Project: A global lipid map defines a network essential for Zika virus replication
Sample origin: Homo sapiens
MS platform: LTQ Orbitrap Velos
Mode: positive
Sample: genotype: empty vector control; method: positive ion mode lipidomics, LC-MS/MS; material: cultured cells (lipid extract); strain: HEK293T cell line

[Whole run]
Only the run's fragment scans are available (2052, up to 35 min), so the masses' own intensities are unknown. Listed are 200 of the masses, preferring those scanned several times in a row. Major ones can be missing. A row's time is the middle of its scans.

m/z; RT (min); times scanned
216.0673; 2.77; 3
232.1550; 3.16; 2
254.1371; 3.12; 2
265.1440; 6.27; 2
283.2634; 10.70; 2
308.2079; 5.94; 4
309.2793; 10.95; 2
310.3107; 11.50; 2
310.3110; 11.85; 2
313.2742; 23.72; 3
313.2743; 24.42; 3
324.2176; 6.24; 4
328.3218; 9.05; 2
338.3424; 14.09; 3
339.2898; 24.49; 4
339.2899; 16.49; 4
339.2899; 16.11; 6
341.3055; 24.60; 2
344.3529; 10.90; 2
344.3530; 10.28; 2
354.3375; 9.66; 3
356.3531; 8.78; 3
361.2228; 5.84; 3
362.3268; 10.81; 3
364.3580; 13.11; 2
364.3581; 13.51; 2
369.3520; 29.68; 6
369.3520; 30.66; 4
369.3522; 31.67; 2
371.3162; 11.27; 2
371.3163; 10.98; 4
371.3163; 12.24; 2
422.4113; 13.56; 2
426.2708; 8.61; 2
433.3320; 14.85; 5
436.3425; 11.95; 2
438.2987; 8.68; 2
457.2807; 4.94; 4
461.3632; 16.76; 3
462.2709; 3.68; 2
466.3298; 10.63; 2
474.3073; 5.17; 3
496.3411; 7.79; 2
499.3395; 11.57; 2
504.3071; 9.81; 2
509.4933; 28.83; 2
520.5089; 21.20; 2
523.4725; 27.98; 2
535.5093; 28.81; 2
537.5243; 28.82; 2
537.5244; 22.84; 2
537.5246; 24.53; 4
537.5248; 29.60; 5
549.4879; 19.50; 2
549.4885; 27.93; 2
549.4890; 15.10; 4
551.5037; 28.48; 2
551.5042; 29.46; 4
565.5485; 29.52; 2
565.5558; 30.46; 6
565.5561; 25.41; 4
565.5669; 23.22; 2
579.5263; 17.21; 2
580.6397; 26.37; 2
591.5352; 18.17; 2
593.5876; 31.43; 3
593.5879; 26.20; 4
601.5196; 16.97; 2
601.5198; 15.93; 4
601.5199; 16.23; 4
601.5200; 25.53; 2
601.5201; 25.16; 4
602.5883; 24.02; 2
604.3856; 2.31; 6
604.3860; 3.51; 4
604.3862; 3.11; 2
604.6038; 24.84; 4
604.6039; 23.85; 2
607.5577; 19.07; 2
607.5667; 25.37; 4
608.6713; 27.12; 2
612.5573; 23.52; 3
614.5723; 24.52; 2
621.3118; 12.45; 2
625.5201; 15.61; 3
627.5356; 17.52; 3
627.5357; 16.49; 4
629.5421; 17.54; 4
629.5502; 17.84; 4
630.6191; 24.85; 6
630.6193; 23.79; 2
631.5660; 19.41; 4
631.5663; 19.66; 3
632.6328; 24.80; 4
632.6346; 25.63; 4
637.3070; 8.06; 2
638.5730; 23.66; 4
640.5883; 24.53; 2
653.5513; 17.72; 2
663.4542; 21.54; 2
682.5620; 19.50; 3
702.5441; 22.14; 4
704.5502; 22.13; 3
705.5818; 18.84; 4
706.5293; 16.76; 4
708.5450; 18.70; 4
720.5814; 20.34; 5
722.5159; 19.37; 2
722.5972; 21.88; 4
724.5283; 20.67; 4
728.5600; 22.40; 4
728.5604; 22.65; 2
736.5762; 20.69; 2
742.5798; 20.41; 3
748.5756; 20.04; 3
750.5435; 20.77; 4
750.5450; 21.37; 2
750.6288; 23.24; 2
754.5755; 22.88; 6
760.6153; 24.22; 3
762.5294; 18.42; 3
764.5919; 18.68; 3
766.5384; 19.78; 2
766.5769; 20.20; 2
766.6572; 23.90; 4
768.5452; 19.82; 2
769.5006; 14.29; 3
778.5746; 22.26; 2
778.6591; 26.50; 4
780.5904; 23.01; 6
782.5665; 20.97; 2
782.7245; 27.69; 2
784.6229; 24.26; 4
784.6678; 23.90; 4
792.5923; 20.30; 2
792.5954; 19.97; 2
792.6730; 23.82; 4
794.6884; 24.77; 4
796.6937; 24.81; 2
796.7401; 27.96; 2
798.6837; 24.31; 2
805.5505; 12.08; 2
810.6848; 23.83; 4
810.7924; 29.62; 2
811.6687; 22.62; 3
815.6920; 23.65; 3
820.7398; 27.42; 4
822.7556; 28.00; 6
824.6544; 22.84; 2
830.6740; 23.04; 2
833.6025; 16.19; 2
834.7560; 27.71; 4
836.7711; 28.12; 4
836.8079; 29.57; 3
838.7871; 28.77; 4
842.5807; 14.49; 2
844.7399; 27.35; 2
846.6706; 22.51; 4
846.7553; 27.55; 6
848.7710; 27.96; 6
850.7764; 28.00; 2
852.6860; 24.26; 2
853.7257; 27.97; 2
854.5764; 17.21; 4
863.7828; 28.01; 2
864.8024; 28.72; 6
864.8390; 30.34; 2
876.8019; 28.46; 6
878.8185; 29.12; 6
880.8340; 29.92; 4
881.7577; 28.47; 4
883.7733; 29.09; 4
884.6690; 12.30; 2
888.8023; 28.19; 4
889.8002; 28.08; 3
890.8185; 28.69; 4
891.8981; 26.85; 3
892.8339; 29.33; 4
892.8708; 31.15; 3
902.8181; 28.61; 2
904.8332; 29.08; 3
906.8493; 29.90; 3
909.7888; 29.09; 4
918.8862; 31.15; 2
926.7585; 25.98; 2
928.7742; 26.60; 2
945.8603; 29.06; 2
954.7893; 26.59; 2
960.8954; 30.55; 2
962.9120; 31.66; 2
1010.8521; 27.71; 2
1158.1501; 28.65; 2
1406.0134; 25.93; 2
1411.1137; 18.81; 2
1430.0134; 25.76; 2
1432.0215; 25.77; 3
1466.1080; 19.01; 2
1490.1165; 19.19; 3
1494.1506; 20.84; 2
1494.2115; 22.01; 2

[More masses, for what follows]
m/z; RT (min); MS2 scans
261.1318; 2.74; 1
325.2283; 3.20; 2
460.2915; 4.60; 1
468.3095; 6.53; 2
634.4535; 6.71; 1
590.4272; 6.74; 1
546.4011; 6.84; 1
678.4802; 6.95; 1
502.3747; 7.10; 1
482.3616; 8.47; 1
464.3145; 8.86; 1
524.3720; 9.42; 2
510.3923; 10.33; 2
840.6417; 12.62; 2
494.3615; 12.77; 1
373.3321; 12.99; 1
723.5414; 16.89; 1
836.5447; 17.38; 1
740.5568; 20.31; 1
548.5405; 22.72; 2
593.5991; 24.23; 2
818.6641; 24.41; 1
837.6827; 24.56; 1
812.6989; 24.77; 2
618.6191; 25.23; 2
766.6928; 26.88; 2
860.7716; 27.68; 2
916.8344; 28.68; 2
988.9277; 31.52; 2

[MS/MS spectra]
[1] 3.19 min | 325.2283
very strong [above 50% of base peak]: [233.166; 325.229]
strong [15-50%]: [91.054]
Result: Likely Denatonium, CC[N+](CC)(CC(=O)Nc1c(C)cccc1C)Cc1ccccc1 (C21H29N2O, [M]+). Likely class: Carboxylic acids and derivatives.
Peaks:
91.054 C7H7+ benzyl/tropylium
233.166 C14H21N2O+ (C7H8 lost)
325.229 C21H29N2O+ precursor
Candidates for C21H29N2O [M]+, with the chance of each:
Denatonium, CC[N+](CC)(CC(=O)Nc1c(C)cccc1C)Cc1ccccc1 0.90
something else 0.10

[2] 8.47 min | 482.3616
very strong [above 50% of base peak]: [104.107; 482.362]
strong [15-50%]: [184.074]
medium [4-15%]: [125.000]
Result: Likely the lipid LPC O-16:0 (C24H52NO6P, [M+H]+).
Peaks:
104.107 C5H14NO+
125.000 C2H6O4P+
184.074 C5H15NO4P+
482.362 C24H53NO6P+ precursor

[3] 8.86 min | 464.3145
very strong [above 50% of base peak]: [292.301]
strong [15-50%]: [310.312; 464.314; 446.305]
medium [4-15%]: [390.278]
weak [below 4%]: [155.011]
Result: Lipid LPE O-18:2 (C23H46NO6P, [M+H]+); chains and positions are not fixed.
Peaks:
292.301 C20H38N+ (C3H9O6P lost)
310.312 C20H40NO+ (C3H7O5P lost)
390.278 C20H41NO4P+ (C3H6O2 lost)
446.305 C23H45NO5P+ (H2O lost)
464.314 C23H47NO6P+ precursor

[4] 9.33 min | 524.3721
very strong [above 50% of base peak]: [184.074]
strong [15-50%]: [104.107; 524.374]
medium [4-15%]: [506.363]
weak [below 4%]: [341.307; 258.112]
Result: Fragments are those of a lysophosphatidylcholine. Mass fits LPC 18:0, C26H54NO7P, as [M+H]+.
Peaks:
104.107 C5H14NO+
184.074 C5H15NO4P+
506.363 C26H53NO6P+ (H2O lost)
524.374 C26H55NO7P+ precursor

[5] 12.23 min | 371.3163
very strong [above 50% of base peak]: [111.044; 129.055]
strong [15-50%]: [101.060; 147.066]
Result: Neutral formula C22H42O4 ([M+H]+); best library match Di(2-ethylhexyl) adipate, SMILES CCCCC(CC)COC(=O)CCCCC(=O)OCC(CC)CCCC. Belongs to Lipids and lipid-like molecules / Fatty Acyls.
Peaks:
101.060 C5H9O2+
111.044 C6H7O2+
129.055 C6H9O3+
147.066 C6H11O4+

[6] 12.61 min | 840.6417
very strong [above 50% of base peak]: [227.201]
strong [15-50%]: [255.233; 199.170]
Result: [M+NH4]+ of C44H86O13; a weak lead is CCCCCCCCCCCC(=O)OCCOCCOCCOCCOCCOCCOCCOCCOCCOCCOC(=O)CCCCCCCCCCC or something close to it.
Peaks:
199.170 C12H23O2+
227.201 C14H27O2+
255.233 C16H31O2+
Candidates for C44H86O13 [M+NH4]+, with the chance of each:
CCCCCCCCCCCC(=O)OCCOCCOCCOCCOCCOCCOCCOCCOCCOCCOC(=O)CCCCCCCCCCC 0.39
CCCCCCCCCCCCCC(=O)OCCOCCOCCOCCOCCOCCOCCOCCOCCOCCOC(=O)CCCCCCCCC (in silico) 0.07
something else 0.54

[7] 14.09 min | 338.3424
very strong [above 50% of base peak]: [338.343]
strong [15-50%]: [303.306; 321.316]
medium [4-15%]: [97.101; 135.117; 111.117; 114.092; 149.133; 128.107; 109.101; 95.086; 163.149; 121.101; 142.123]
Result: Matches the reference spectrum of FA 22:1 amide: C22H43NO, ion [M+H]+. Compound class: fatty acid amide.
Peaks:
97.101 C7H13+
109.101 C8H13+
111.117 C8H15+
114.092 C6H12NO+
121.101 C9H13+
128.107 C7H14NO+
135.117 C10H15+
142.123 C8H16NO+ (C14H28 lost)
149.133 C11H17+
163.149 C12H19+
303.306 C22H39+ (H2O + NH3 lost)
321.316 C22H41O+ (NH3 lost)
338.343 C22H44NO+ precursor

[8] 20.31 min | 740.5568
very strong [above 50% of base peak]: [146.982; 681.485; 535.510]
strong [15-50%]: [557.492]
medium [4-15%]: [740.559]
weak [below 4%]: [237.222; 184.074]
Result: A weak lead: PC O-32:1, C40H80NO7P, [M+Na]+.
Peaks:
146.982 C2H5NaO4P+
535.510 C35H67O3+
557.492 C35H66NaO3+ (C5H14NO4P lost)
681.485 C37H71NaO7P+ (C3H9N lost)
740.559 C40H80NNaO7P+ precursor

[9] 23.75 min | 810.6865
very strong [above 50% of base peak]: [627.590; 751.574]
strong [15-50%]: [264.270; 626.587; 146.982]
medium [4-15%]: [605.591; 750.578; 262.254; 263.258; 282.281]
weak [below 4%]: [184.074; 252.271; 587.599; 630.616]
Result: The fragments point to hexosylceramide: HexCer 18:1;O2/24:1, C48H91NO8, [M+H]+.
Peaks:
262.254 C18H32N+
264.270 C18H34N+
282.281 C18H36NO+
605.591 C40H77O3+

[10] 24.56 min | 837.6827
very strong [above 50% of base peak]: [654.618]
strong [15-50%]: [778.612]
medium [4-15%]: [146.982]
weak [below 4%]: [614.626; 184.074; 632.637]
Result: Likely the lipid SM 42:1;O2 (C47H95N2O6P, [M+Na]+).
Peaks:
146.982 C2H5NaO4P+
778.612 C44H86NNaO6P+ (C3H9N lost)

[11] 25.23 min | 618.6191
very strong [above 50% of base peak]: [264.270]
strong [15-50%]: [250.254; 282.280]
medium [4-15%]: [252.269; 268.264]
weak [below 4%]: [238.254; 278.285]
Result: Lipid: Cer 41:1;O2 (C41H81NO3, [M+H-H2O]+).
Peaks:
250.254 C17H32N+
252.269 C17H34N+
264.270 C18H34N+
268.264 C17H34NO+
282.280 C18H36NO+

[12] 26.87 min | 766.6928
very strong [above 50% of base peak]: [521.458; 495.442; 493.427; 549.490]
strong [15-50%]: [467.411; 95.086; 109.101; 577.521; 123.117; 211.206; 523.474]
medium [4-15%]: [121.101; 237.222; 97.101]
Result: Level 3: TG 44:1 | C47H88O6 | [M+NH4]+.
Peaks:
95.086 C7H11+
97.101 C7H13+
109.101 C8H13+
121.101 C9H13+
123.117 C9H15+
211.206 C14H27O+
237.222 C16H29O+
467.411 C29H55O4+
493.427 C31H57O4+
495.442 C31H59O4+
521.458 C33H61O4+
523.474 C33H63O4+
549.490 C35H65O4+
577.521 C37H69O4+ (C10H23NO2 lost)

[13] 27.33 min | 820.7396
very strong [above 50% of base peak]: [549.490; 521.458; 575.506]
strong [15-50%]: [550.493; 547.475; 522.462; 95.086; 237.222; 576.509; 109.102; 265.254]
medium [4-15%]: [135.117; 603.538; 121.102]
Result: triacylglycerol; TG 48:2; C51H94O6; [M+NH4]+.
Peaks:
95.086 C7H11+
109.102 C8H13+
121.102 C9H13+
135.117 C10H15+
237.222 C16H29O+
265.254 C18H33O+
521.458 C33H61O4+
547.475 C35H63O4+
549.490 C35H65O4+
575.506 C37H67O4+
603.538 C39H71O4+

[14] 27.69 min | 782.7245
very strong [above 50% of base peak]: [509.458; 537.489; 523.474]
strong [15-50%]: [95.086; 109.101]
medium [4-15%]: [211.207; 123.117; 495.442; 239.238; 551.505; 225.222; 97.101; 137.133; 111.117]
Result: [M+NH4]+ of TG 45:0, C48H92O6 (rule-based lipid annotation).
Peaks:
95.086 C7H11+
97.101 C7H13+
109.101 C8H13+
111.117 C8H15+
123.117 C9H15+
137.133 C10H17+
211.207 C14H27O+
225.222 C15H29O+
239.238 C16H31O+
495.442 C31H59O4+
509.458 C32H61O4+
523.474 C33H63O4+
537.489 C34H65O4+
551.505 C35H67O4+

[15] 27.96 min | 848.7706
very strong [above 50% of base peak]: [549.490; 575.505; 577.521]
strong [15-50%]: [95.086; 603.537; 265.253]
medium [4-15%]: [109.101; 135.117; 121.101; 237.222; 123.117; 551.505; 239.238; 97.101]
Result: [M+NH4]+ of TG 50:2, C53H98O6 (rule-based lipid annotation).
Peaks:
95.086 C7H11+
97.101 C7H13+
109.101 C8H13+
121.101 C9H13+
123.117 C9H15+
135.117 C10H15+
237.222 C16H29O+
239.238 C16H31O+
265.253 C18H33O+
549.490 C35H65O4+
551.505 C35H67O4+
575.505 C37H67O4+
577.521 C37H69O4+
603.537 C39H71O4+

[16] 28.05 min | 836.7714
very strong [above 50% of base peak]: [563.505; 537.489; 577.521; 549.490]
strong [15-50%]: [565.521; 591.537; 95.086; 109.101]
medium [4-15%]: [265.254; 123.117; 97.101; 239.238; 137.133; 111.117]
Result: [M+NH4]+ of TG 49:1, C52H98O6 (rule-based lipid annotation).
Peaks:
95.086 C7H11+
97.101 C7H13+
109.101 C8H13+
111.117 C8H15+
123.117 C9H15+
137.133 C10H17+
239.238 C16H31O+
265.254 C18H33O+
537.489 C34H65O4+
549.490 C35H65O4+
563.505 C36H67O4+
565.521 C36H69O4+
577.521 C37H69O4+
591.537 C38H71O4+

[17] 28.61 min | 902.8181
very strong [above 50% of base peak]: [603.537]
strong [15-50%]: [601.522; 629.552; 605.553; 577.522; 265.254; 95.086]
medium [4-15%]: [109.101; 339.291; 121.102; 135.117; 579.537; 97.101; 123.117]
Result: triacylglycerol; TG 54:3; C57H104O6; [M+NH4]+.
Peaks:
95.086 C7H11+
97.101 C7H13+
109.101 C8H13+
121.102 C9H13+
123.117 C9H15+
135.117 C10H15+
265.254 C18H33O+
339.291 C21H39O3+
577.522 C37H69O4+
579.537 C37H71O4+
601.522 C39H69O4+
603.537 C39H71O4+
605.553 C39H73O4+
629.552 C41H73O4+

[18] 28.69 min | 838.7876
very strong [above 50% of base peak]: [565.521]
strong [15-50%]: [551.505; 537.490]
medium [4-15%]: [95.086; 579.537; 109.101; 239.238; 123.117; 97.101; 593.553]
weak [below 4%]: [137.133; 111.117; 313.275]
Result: [M+NH4]+ of TG 49:0, C52H100O6 (rule-based lipid annotation).
Peaks:
95.086 C7H11+
97.101 C7H13+
109.101 C8H13+
123.117 C9H15+
239.238 C16H31O+
537.490 C34H65O4+
551.505 C35H67O4+
565.521 C36H69O4+
579.537 C37H71O4+
593.553 C38H73O4+

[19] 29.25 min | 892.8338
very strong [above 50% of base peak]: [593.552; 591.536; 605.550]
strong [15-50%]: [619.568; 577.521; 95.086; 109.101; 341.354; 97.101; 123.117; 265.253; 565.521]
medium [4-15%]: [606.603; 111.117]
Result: [M+NH4]+ of TG 53:1, C56H106O6 (rule-based lipid annotation).
Peaks:
95.086 C7H11+
97.101 C7H13+
109.101 C8H13+
111.117 C8H15+
123.117 C9H15+
265.253 C18H33O+
565.521 C36H69O4+
577.521 C37H69O4+
591.536 C38H71O4+
593.552 C38H73O4+
605.550 C39H73O4+
619.568 C40H75O4+

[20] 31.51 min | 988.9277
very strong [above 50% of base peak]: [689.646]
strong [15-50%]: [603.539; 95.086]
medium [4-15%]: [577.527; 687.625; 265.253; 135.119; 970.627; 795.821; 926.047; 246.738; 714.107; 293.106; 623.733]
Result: Lipid: TG 60:2 (C63H118O6, [M+NH4]+).
Peaks:
95.086 C7H11+
265.253 C18H33O+
689.646 C45H85O4+

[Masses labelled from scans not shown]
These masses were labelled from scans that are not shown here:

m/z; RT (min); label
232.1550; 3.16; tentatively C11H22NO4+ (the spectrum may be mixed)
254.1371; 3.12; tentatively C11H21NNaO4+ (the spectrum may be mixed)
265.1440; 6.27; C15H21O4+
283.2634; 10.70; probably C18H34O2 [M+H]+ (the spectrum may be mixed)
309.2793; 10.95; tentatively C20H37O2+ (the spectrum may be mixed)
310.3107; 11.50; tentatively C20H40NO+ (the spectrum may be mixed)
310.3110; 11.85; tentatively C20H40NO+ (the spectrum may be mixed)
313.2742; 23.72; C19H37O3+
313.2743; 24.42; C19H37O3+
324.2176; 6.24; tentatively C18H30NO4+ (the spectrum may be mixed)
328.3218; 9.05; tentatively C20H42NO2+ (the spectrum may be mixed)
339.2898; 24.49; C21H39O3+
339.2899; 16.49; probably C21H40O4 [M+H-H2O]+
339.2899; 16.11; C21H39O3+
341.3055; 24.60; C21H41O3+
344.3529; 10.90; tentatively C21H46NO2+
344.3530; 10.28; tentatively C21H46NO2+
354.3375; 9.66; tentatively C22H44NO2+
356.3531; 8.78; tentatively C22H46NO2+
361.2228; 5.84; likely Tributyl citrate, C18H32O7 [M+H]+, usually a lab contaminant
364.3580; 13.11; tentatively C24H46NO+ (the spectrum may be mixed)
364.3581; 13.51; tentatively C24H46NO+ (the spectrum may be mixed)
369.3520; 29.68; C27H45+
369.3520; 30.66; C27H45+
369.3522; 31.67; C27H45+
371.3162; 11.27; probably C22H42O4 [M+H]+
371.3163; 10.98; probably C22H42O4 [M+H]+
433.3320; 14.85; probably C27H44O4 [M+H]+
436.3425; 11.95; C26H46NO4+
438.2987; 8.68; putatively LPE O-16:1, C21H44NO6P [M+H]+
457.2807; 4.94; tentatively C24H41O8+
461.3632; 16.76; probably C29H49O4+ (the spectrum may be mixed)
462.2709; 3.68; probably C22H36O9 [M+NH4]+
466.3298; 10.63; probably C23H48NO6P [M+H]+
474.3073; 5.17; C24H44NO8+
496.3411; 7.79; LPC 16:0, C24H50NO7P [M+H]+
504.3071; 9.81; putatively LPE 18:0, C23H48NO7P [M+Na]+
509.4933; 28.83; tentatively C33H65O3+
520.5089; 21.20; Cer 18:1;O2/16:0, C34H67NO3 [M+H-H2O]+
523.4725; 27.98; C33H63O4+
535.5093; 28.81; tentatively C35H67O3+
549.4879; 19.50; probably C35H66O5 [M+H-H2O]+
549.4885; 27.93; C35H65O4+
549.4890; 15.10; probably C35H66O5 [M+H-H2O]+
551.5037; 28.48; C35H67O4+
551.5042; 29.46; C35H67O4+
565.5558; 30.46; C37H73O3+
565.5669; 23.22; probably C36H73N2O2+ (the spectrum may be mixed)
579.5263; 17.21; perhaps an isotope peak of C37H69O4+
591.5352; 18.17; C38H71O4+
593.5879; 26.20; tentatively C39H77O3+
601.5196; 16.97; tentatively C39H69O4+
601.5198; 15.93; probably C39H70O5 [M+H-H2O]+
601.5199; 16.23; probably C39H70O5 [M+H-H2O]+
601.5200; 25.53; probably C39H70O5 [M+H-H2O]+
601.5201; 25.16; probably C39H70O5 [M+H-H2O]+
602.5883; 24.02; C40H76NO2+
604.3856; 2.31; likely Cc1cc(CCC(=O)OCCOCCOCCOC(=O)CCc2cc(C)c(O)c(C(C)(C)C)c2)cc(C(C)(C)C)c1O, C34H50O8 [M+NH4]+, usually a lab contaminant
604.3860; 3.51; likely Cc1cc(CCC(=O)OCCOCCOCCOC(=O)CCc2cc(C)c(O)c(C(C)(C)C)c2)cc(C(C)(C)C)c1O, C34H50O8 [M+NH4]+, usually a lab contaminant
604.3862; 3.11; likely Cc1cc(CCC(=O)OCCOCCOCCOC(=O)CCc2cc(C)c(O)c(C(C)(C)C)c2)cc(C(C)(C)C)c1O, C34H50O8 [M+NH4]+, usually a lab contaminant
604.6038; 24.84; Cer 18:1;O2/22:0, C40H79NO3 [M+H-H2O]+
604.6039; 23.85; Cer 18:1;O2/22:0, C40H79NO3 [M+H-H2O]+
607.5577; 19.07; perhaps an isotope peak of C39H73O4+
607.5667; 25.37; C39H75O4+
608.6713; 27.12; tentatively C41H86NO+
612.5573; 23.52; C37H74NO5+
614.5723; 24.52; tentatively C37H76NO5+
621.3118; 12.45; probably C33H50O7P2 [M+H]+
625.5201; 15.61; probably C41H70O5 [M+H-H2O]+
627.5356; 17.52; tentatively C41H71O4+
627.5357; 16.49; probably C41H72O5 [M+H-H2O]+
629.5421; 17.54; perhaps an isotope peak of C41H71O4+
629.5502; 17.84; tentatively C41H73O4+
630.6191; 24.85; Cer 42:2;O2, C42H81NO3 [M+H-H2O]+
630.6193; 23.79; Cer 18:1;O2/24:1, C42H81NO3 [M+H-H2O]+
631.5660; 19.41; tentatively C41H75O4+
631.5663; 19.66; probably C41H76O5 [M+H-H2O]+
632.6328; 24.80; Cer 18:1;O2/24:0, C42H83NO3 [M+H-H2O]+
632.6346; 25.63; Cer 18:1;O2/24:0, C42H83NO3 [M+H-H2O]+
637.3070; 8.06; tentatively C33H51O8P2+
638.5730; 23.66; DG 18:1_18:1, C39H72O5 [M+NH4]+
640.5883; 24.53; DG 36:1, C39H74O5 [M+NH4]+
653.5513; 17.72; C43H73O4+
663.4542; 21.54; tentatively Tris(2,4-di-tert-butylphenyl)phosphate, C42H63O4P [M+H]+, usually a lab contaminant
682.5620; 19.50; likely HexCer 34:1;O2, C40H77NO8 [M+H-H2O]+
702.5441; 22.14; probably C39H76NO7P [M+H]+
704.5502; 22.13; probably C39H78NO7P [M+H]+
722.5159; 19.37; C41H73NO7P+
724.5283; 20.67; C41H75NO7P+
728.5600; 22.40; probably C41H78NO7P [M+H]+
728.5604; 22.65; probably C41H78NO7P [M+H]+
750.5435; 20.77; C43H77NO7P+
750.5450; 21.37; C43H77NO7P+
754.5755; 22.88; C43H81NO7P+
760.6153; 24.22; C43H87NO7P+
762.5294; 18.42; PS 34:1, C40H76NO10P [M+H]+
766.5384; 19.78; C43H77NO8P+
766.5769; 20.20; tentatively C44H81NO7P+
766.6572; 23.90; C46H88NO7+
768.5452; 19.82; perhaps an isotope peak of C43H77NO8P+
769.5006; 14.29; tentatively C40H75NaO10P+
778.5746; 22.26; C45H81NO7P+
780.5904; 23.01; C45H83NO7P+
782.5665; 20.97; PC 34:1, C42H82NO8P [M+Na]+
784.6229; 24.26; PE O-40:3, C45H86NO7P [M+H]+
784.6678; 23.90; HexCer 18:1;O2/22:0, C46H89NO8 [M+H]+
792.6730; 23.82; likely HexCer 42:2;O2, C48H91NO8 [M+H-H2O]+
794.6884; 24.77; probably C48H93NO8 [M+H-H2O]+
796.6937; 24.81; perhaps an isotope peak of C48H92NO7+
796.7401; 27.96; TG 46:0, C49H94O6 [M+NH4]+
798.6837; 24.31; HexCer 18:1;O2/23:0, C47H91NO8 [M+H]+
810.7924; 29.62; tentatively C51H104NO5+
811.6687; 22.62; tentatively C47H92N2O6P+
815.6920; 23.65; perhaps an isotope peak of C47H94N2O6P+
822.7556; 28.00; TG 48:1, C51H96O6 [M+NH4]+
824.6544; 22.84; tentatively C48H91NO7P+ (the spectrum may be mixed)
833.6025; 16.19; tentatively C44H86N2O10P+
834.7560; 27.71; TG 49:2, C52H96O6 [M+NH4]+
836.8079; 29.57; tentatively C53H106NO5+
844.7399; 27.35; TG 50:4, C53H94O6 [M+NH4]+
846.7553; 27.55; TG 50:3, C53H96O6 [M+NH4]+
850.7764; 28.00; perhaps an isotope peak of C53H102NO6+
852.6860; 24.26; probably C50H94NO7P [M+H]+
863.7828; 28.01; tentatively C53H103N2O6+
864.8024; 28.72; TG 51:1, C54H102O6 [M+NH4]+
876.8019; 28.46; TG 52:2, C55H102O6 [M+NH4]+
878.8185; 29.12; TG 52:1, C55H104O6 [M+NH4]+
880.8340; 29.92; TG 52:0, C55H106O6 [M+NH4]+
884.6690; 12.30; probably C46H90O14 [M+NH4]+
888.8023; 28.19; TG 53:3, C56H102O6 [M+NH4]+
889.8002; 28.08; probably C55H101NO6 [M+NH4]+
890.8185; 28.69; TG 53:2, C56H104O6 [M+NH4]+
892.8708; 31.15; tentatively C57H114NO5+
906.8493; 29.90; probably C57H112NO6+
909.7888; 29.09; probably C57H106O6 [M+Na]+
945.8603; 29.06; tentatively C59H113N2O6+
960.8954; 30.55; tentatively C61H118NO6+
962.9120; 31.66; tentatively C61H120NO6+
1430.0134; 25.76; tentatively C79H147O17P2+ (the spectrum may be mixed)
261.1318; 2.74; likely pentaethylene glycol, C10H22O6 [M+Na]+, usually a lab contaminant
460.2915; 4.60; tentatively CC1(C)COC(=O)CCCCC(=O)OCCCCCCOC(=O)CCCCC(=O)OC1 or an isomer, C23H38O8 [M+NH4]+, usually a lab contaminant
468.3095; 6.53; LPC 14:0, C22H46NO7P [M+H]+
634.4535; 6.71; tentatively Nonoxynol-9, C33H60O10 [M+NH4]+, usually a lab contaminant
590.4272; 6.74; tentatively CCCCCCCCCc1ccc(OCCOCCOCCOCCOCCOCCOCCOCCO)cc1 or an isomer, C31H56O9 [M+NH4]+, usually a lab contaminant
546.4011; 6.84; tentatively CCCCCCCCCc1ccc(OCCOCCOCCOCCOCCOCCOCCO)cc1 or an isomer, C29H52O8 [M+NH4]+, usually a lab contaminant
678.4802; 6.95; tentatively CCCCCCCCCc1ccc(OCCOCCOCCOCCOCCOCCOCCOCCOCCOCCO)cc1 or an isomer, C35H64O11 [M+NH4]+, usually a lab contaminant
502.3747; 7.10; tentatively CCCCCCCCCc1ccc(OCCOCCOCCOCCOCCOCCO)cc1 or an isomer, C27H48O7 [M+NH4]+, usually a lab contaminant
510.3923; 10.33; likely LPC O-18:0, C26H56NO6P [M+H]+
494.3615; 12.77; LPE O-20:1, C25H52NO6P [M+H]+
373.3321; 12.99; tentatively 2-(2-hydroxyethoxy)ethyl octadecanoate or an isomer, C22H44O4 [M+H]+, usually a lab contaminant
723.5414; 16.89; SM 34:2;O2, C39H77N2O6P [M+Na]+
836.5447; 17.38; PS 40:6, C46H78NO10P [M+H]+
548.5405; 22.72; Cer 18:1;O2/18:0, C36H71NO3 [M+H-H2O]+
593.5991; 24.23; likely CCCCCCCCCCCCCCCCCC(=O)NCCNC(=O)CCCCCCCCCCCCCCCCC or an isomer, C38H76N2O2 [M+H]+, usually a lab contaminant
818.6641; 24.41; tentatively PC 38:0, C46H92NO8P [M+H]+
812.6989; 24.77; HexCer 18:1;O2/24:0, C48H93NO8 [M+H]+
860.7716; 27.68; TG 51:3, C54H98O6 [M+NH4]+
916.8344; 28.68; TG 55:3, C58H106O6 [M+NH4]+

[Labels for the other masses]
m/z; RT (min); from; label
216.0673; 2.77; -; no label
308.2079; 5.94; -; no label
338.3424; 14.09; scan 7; putatively FA 22:1 amide, C22H43NO [M+H]+, usually a lab contaminant
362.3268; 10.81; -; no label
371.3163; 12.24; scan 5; putatively Di(2-ethylhexyl) adipate, C22H42O4 [M+H]+, usually a lab contaminant
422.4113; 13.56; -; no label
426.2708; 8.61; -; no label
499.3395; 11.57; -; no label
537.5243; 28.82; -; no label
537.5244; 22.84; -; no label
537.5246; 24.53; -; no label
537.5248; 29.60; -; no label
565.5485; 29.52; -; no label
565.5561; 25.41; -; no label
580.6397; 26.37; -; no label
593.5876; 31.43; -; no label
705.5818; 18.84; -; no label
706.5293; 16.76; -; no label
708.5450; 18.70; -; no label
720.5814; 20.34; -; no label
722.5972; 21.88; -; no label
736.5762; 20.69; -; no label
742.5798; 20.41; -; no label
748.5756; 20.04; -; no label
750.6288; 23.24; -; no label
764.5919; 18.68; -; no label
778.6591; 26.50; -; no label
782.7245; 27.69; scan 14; TG 45:0, C48H92O6 [M+NH4]+
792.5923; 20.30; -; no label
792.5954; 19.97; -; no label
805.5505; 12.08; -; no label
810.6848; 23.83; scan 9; HexCer 18:1;O2/24:1, C48H91NO8 [M+H]+
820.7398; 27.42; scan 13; TG 48:2, C51H94O6 [M+NH4]+
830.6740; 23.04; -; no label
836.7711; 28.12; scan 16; TG 49:1, C52H98O6 [M+NH4]+
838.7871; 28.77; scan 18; TG 49:0, C52H100O6 [M+NH4]+
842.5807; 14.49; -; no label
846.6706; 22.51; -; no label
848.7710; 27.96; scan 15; TG 50:2, C53H98O6 [M+NH4]+
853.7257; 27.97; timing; probably [M+Na]+ of the molecule that gives 848.7710 (TG 50:2)
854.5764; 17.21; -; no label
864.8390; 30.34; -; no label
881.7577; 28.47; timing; probably [M+Na]+ of the molecule that gives 876.8019 (TG 52:2)
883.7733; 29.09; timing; probably [M+Na]+ of the molecule that gives 878.8185 (TG 52:1)
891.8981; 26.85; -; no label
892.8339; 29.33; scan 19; TG 53:1, C56H106O6 [M+NH4]+
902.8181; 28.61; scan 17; TG 54:3, C57H104O6 [M+NH4]+
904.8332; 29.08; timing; probably [M+NH4]+ of the molecule that gives 909.7888 (C57H106O6)
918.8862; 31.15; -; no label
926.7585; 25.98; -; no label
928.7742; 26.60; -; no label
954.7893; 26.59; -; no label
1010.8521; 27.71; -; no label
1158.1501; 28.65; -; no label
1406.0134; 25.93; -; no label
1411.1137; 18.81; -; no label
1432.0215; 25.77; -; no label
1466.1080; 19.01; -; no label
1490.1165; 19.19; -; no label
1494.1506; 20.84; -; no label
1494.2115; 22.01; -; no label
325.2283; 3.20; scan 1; likely Denatonium, C21H29N2O [M]+, usually a lab contaminant
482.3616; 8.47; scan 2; likely LPC O-16:0, C24H52NO6P [M+H]+
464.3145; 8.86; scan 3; LPE O-18:2, C23H46NO6P [M+H]+
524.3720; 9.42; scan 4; LPC 18:0, C26H54NO7P [M+H]+
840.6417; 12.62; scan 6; tentatively CCCCCCCCCCCC(=O)OCCOCCOCCOCCOCCOCCOCCOCCOCCOCCOC(=O)CCCCCCCCCCC or an isomer, C44H86O13 [M+NH4]+, usually a lab contaminant
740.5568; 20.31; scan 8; tentatively PC O-32:1, C40H80NO7P [M+Na]+
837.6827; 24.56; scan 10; likely SM 42:1;O2, C47H95N2O6P [M+Na]+
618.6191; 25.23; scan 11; Cer 41:1;O2, C41H81NO3 [M+H-H2O]+
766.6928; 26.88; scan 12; TG 44:1, C47H88O6 [M+NH4]+
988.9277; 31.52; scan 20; TG 60:2, C63H118O6 [M+NH4]+

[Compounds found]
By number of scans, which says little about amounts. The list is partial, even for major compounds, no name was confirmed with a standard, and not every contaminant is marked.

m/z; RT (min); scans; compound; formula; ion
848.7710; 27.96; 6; TG 50:2; C53H98O6; [M+NH4]+
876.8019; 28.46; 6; TG 52:2; C55H102O6; [M+NH4]+
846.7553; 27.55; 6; TG 50:3; C53H96O6; [M+NH4]+
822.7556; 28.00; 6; TG 48:1; C51H96O6; [M+NH4]+
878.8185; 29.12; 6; TG 52:1; C55H104O6; [M+NH4]+
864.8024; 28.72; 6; TG 51:1; C54H102O6; [M+NH4]+
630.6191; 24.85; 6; Cer 42:2;O2; C42H81NO3; [M+H-H2O]+
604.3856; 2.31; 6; likely Cc1cc(CCC(=O)OCCOCCOCCOC(=O)CCc2cc(C)c(O)c(C(C)(C)C)c2)cc(C(C)(C)C)c1O, usually a lab contaminant; C34H50O8; [M+NH4]+
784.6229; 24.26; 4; PE O-40:3; C45H86NO7P; [M+H]+
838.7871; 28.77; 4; TG 49:0; C52H100O6; [M+NH4]+
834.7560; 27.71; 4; TG 49:2; C52H96O6; [M+NH4]+
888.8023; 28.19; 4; TG 53:3; C56H102O6; [M+NH4]+
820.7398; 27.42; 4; TG 48:2; C51H94O6; [M+NH4]+
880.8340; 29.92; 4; TG 52:0; C55H106O6; [M+NH4]+
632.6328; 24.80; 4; Cer 18:1;O2/24:0; C42H83NO3; [M+H-H2O]+
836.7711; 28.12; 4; TG 49:1; C52H98O6; [M+NH4]+
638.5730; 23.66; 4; DG 18:1_18:1; C39H72O5; [M+NH4]+
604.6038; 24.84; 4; Cer 18:1;O2/22:0; C40H79NO3; [M+H-H2O]+
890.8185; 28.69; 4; TG 53:2; C56H104O6; [M+NH4]+
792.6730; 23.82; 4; likely HexCer 42:2;O2; C48H91NO8; [M+H-H2O]+
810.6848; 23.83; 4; HexCer 18:1;O2/24:1; C48H91NO8; [M+H]+
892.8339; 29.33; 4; TG 53:1; C56H106O6; [M+NH4]+
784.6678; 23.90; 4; HexCer 18:1;O2/22:0; C46H89NO8; [M+H]+
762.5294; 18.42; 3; PS 34:1; C40H76NO10P; [M+H]+
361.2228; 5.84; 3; likely Tributyl citrate, usually a lab contaminant; C18H32O7; [M+H]+
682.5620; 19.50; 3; likely HexCer 34:1;O2; C40H77NO8; [M+H-H2O]+
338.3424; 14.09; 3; putatively FA 22:1 amide, usually a lab contaminant; C22H43NO; [M+H]+
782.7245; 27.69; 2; TG 45:0; C48H92O6; [M+NH4]+
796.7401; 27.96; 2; TG 46:0; C49H94O6; [M+NH4]+
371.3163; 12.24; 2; putatively Di(2-ethylhexyl) adipate, usually a lab contaminant; C22H42O4; [M+H]+
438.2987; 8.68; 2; putatively LPE O-16:1; C21H44NO6P; [M+H]+
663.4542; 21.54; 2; tentatively Tris(2,4-di-tert-butylphenyl)phosphate, usually a lab contaminant; C42H63O4P; [M+H]+
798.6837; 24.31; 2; HexCer 18:1;O2/23:0; C47H91NO8; [M+H]+
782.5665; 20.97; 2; PC 34:1; C42H82NO8P; [M+Na]+
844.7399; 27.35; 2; TG 50:4; C53H94O6; [M+NH4]+
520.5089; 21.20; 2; Cer 18:1;O2/16:0; C34H67NO3; [M+H-H2O]+
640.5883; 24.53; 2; DG 36:1; C39H74O5; [M+NH4]+
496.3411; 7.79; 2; LPC 16:0; C24H50NO7P; [M+H]+
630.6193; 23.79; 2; Cer 18:1;O2/24:1; C42H81NO3; [M+H-H2O]+
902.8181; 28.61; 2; TG 54:3; C57H104O6; [M+NH4]+
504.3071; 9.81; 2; putatively LPE 18:0; C23H48NO7P; [M+Na]+
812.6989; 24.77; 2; HexCer 18:1;O2/24:0; C48H93NO8; [M+H]+
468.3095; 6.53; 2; LPC 14:0; C22H46NO7P; [M+H]+
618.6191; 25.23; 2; Cer 41:1;O2; C41H81NO3; [M+H-H2O]+
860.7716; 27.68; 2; TG 51:3; C54H98O6; [M+NH4]+
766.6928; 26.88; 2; TG 44:1; C47H88O6; [M+NH4]+
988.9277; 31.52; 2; TG 60:2; C63H118O6; [M+NH4]+
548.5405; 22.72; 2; Cer 18:1;O2/18:0; C36H71NO3; [M+H-H2O]+
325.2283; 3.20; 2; likely Denatonium, usually a lab contaminant; C21H29N2O; [M]+
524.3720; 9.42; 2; LPC 18:0; C26H54NO7P; [M+H]+
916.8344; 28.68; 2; TG 55:3; C58H106O6; [M+NH4]+
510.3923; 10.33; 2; likely LPC O-18:0; C26H56NO6P; [M+H]+
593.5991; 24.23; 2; likely CCCCCCCCCCCCCCCCCC(=O)NCCNC(=O)CCCCCCCCCCCCCCCCC or an isomer, usually a lab contaminant; C38H76N2O2; [M+H]+
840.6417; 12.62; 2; tentatively CCCCCCCCCCCC(=O)OCCOCCOCCOCCOCCOCCOCCOCCOCCOCCOC(=O)CCCCCCCCCCC or an isomer, usually a lab contaminant; C44H86O13; [M+NH4]+
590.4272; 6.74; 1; tentatively CCCCCCCCCc1ccc(OCCOCCOCCOCCOCCOCCOCCOCCO)cc1 or an isomer, usually a lab contaminant; C31H56O9; [M+NH4]+
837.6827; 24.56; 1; likely SM 42:1;O2; C47H95N2O6P; [M+Na]+
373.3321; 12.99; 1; tentatively 2-(2-hydroxyethoxy)ethyl octadecanoate or an isomer, usually a lab contaminant; C22H44O4; [M+H]+
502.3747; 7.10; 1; tentatively CCCCCCCCCc1ccc(OCCOCCOCCOCCOCCOCCO)cc1 or an isomer, usually a lab contaminant; C27H48O7; [M+NH4]+
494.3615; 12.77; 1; LPE O-20:1; C25H52NO6P; [M+H]+
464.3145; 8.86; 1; LPE O-18:2; C23H46NO6P; [M+H]+
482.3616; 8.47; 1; likely LPC O-16:0; C24H52NO6P; [M+H]+
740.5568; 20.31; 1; tentatively PC O-32:1; C40H80NO7P; [M+Na]+
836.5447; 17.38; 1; PS 40:6; C46H78NO10P; [M+H]+
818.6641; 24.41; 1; tentatively PC 38:0; C46H92NO8P; [M+H]+
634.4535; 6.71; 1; tentatively Nonoxynol-9, usually a lab contaminant; C33H60O10; [M+NH4]+
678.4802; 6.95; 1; tentatively CCCCCCCCCc1ccc(OCCOCCOCCOCCOCCOCCOCCOCCOCCOCCO)cc1 or an isomer, usually a lab contaminant; C35H64O11; [M+NH4]+
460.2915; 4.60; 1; tentatively CC1(C)COC(=O)CCCCC(=O)OCCCCCCOC(=O)CCCCC(=O)OC1 or an isomer, usually a lab contaminant; C23H38O8; [M+NH4]+
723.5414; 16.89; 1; SM 34:2;O2; C39H77N2O6P; [M+Na]+
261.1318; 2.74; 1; likely pentaethylene glycol, usually a lab contaminant; C10H22O6; [M+Na]+
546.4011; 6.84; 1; tentatively CCCCCCCCCc1ccc(OCCOCCOCCOCCOCCOCCOCCO)cc1 or an isomer, usually a lab contaminant; C29H52O8; [M+NH4]+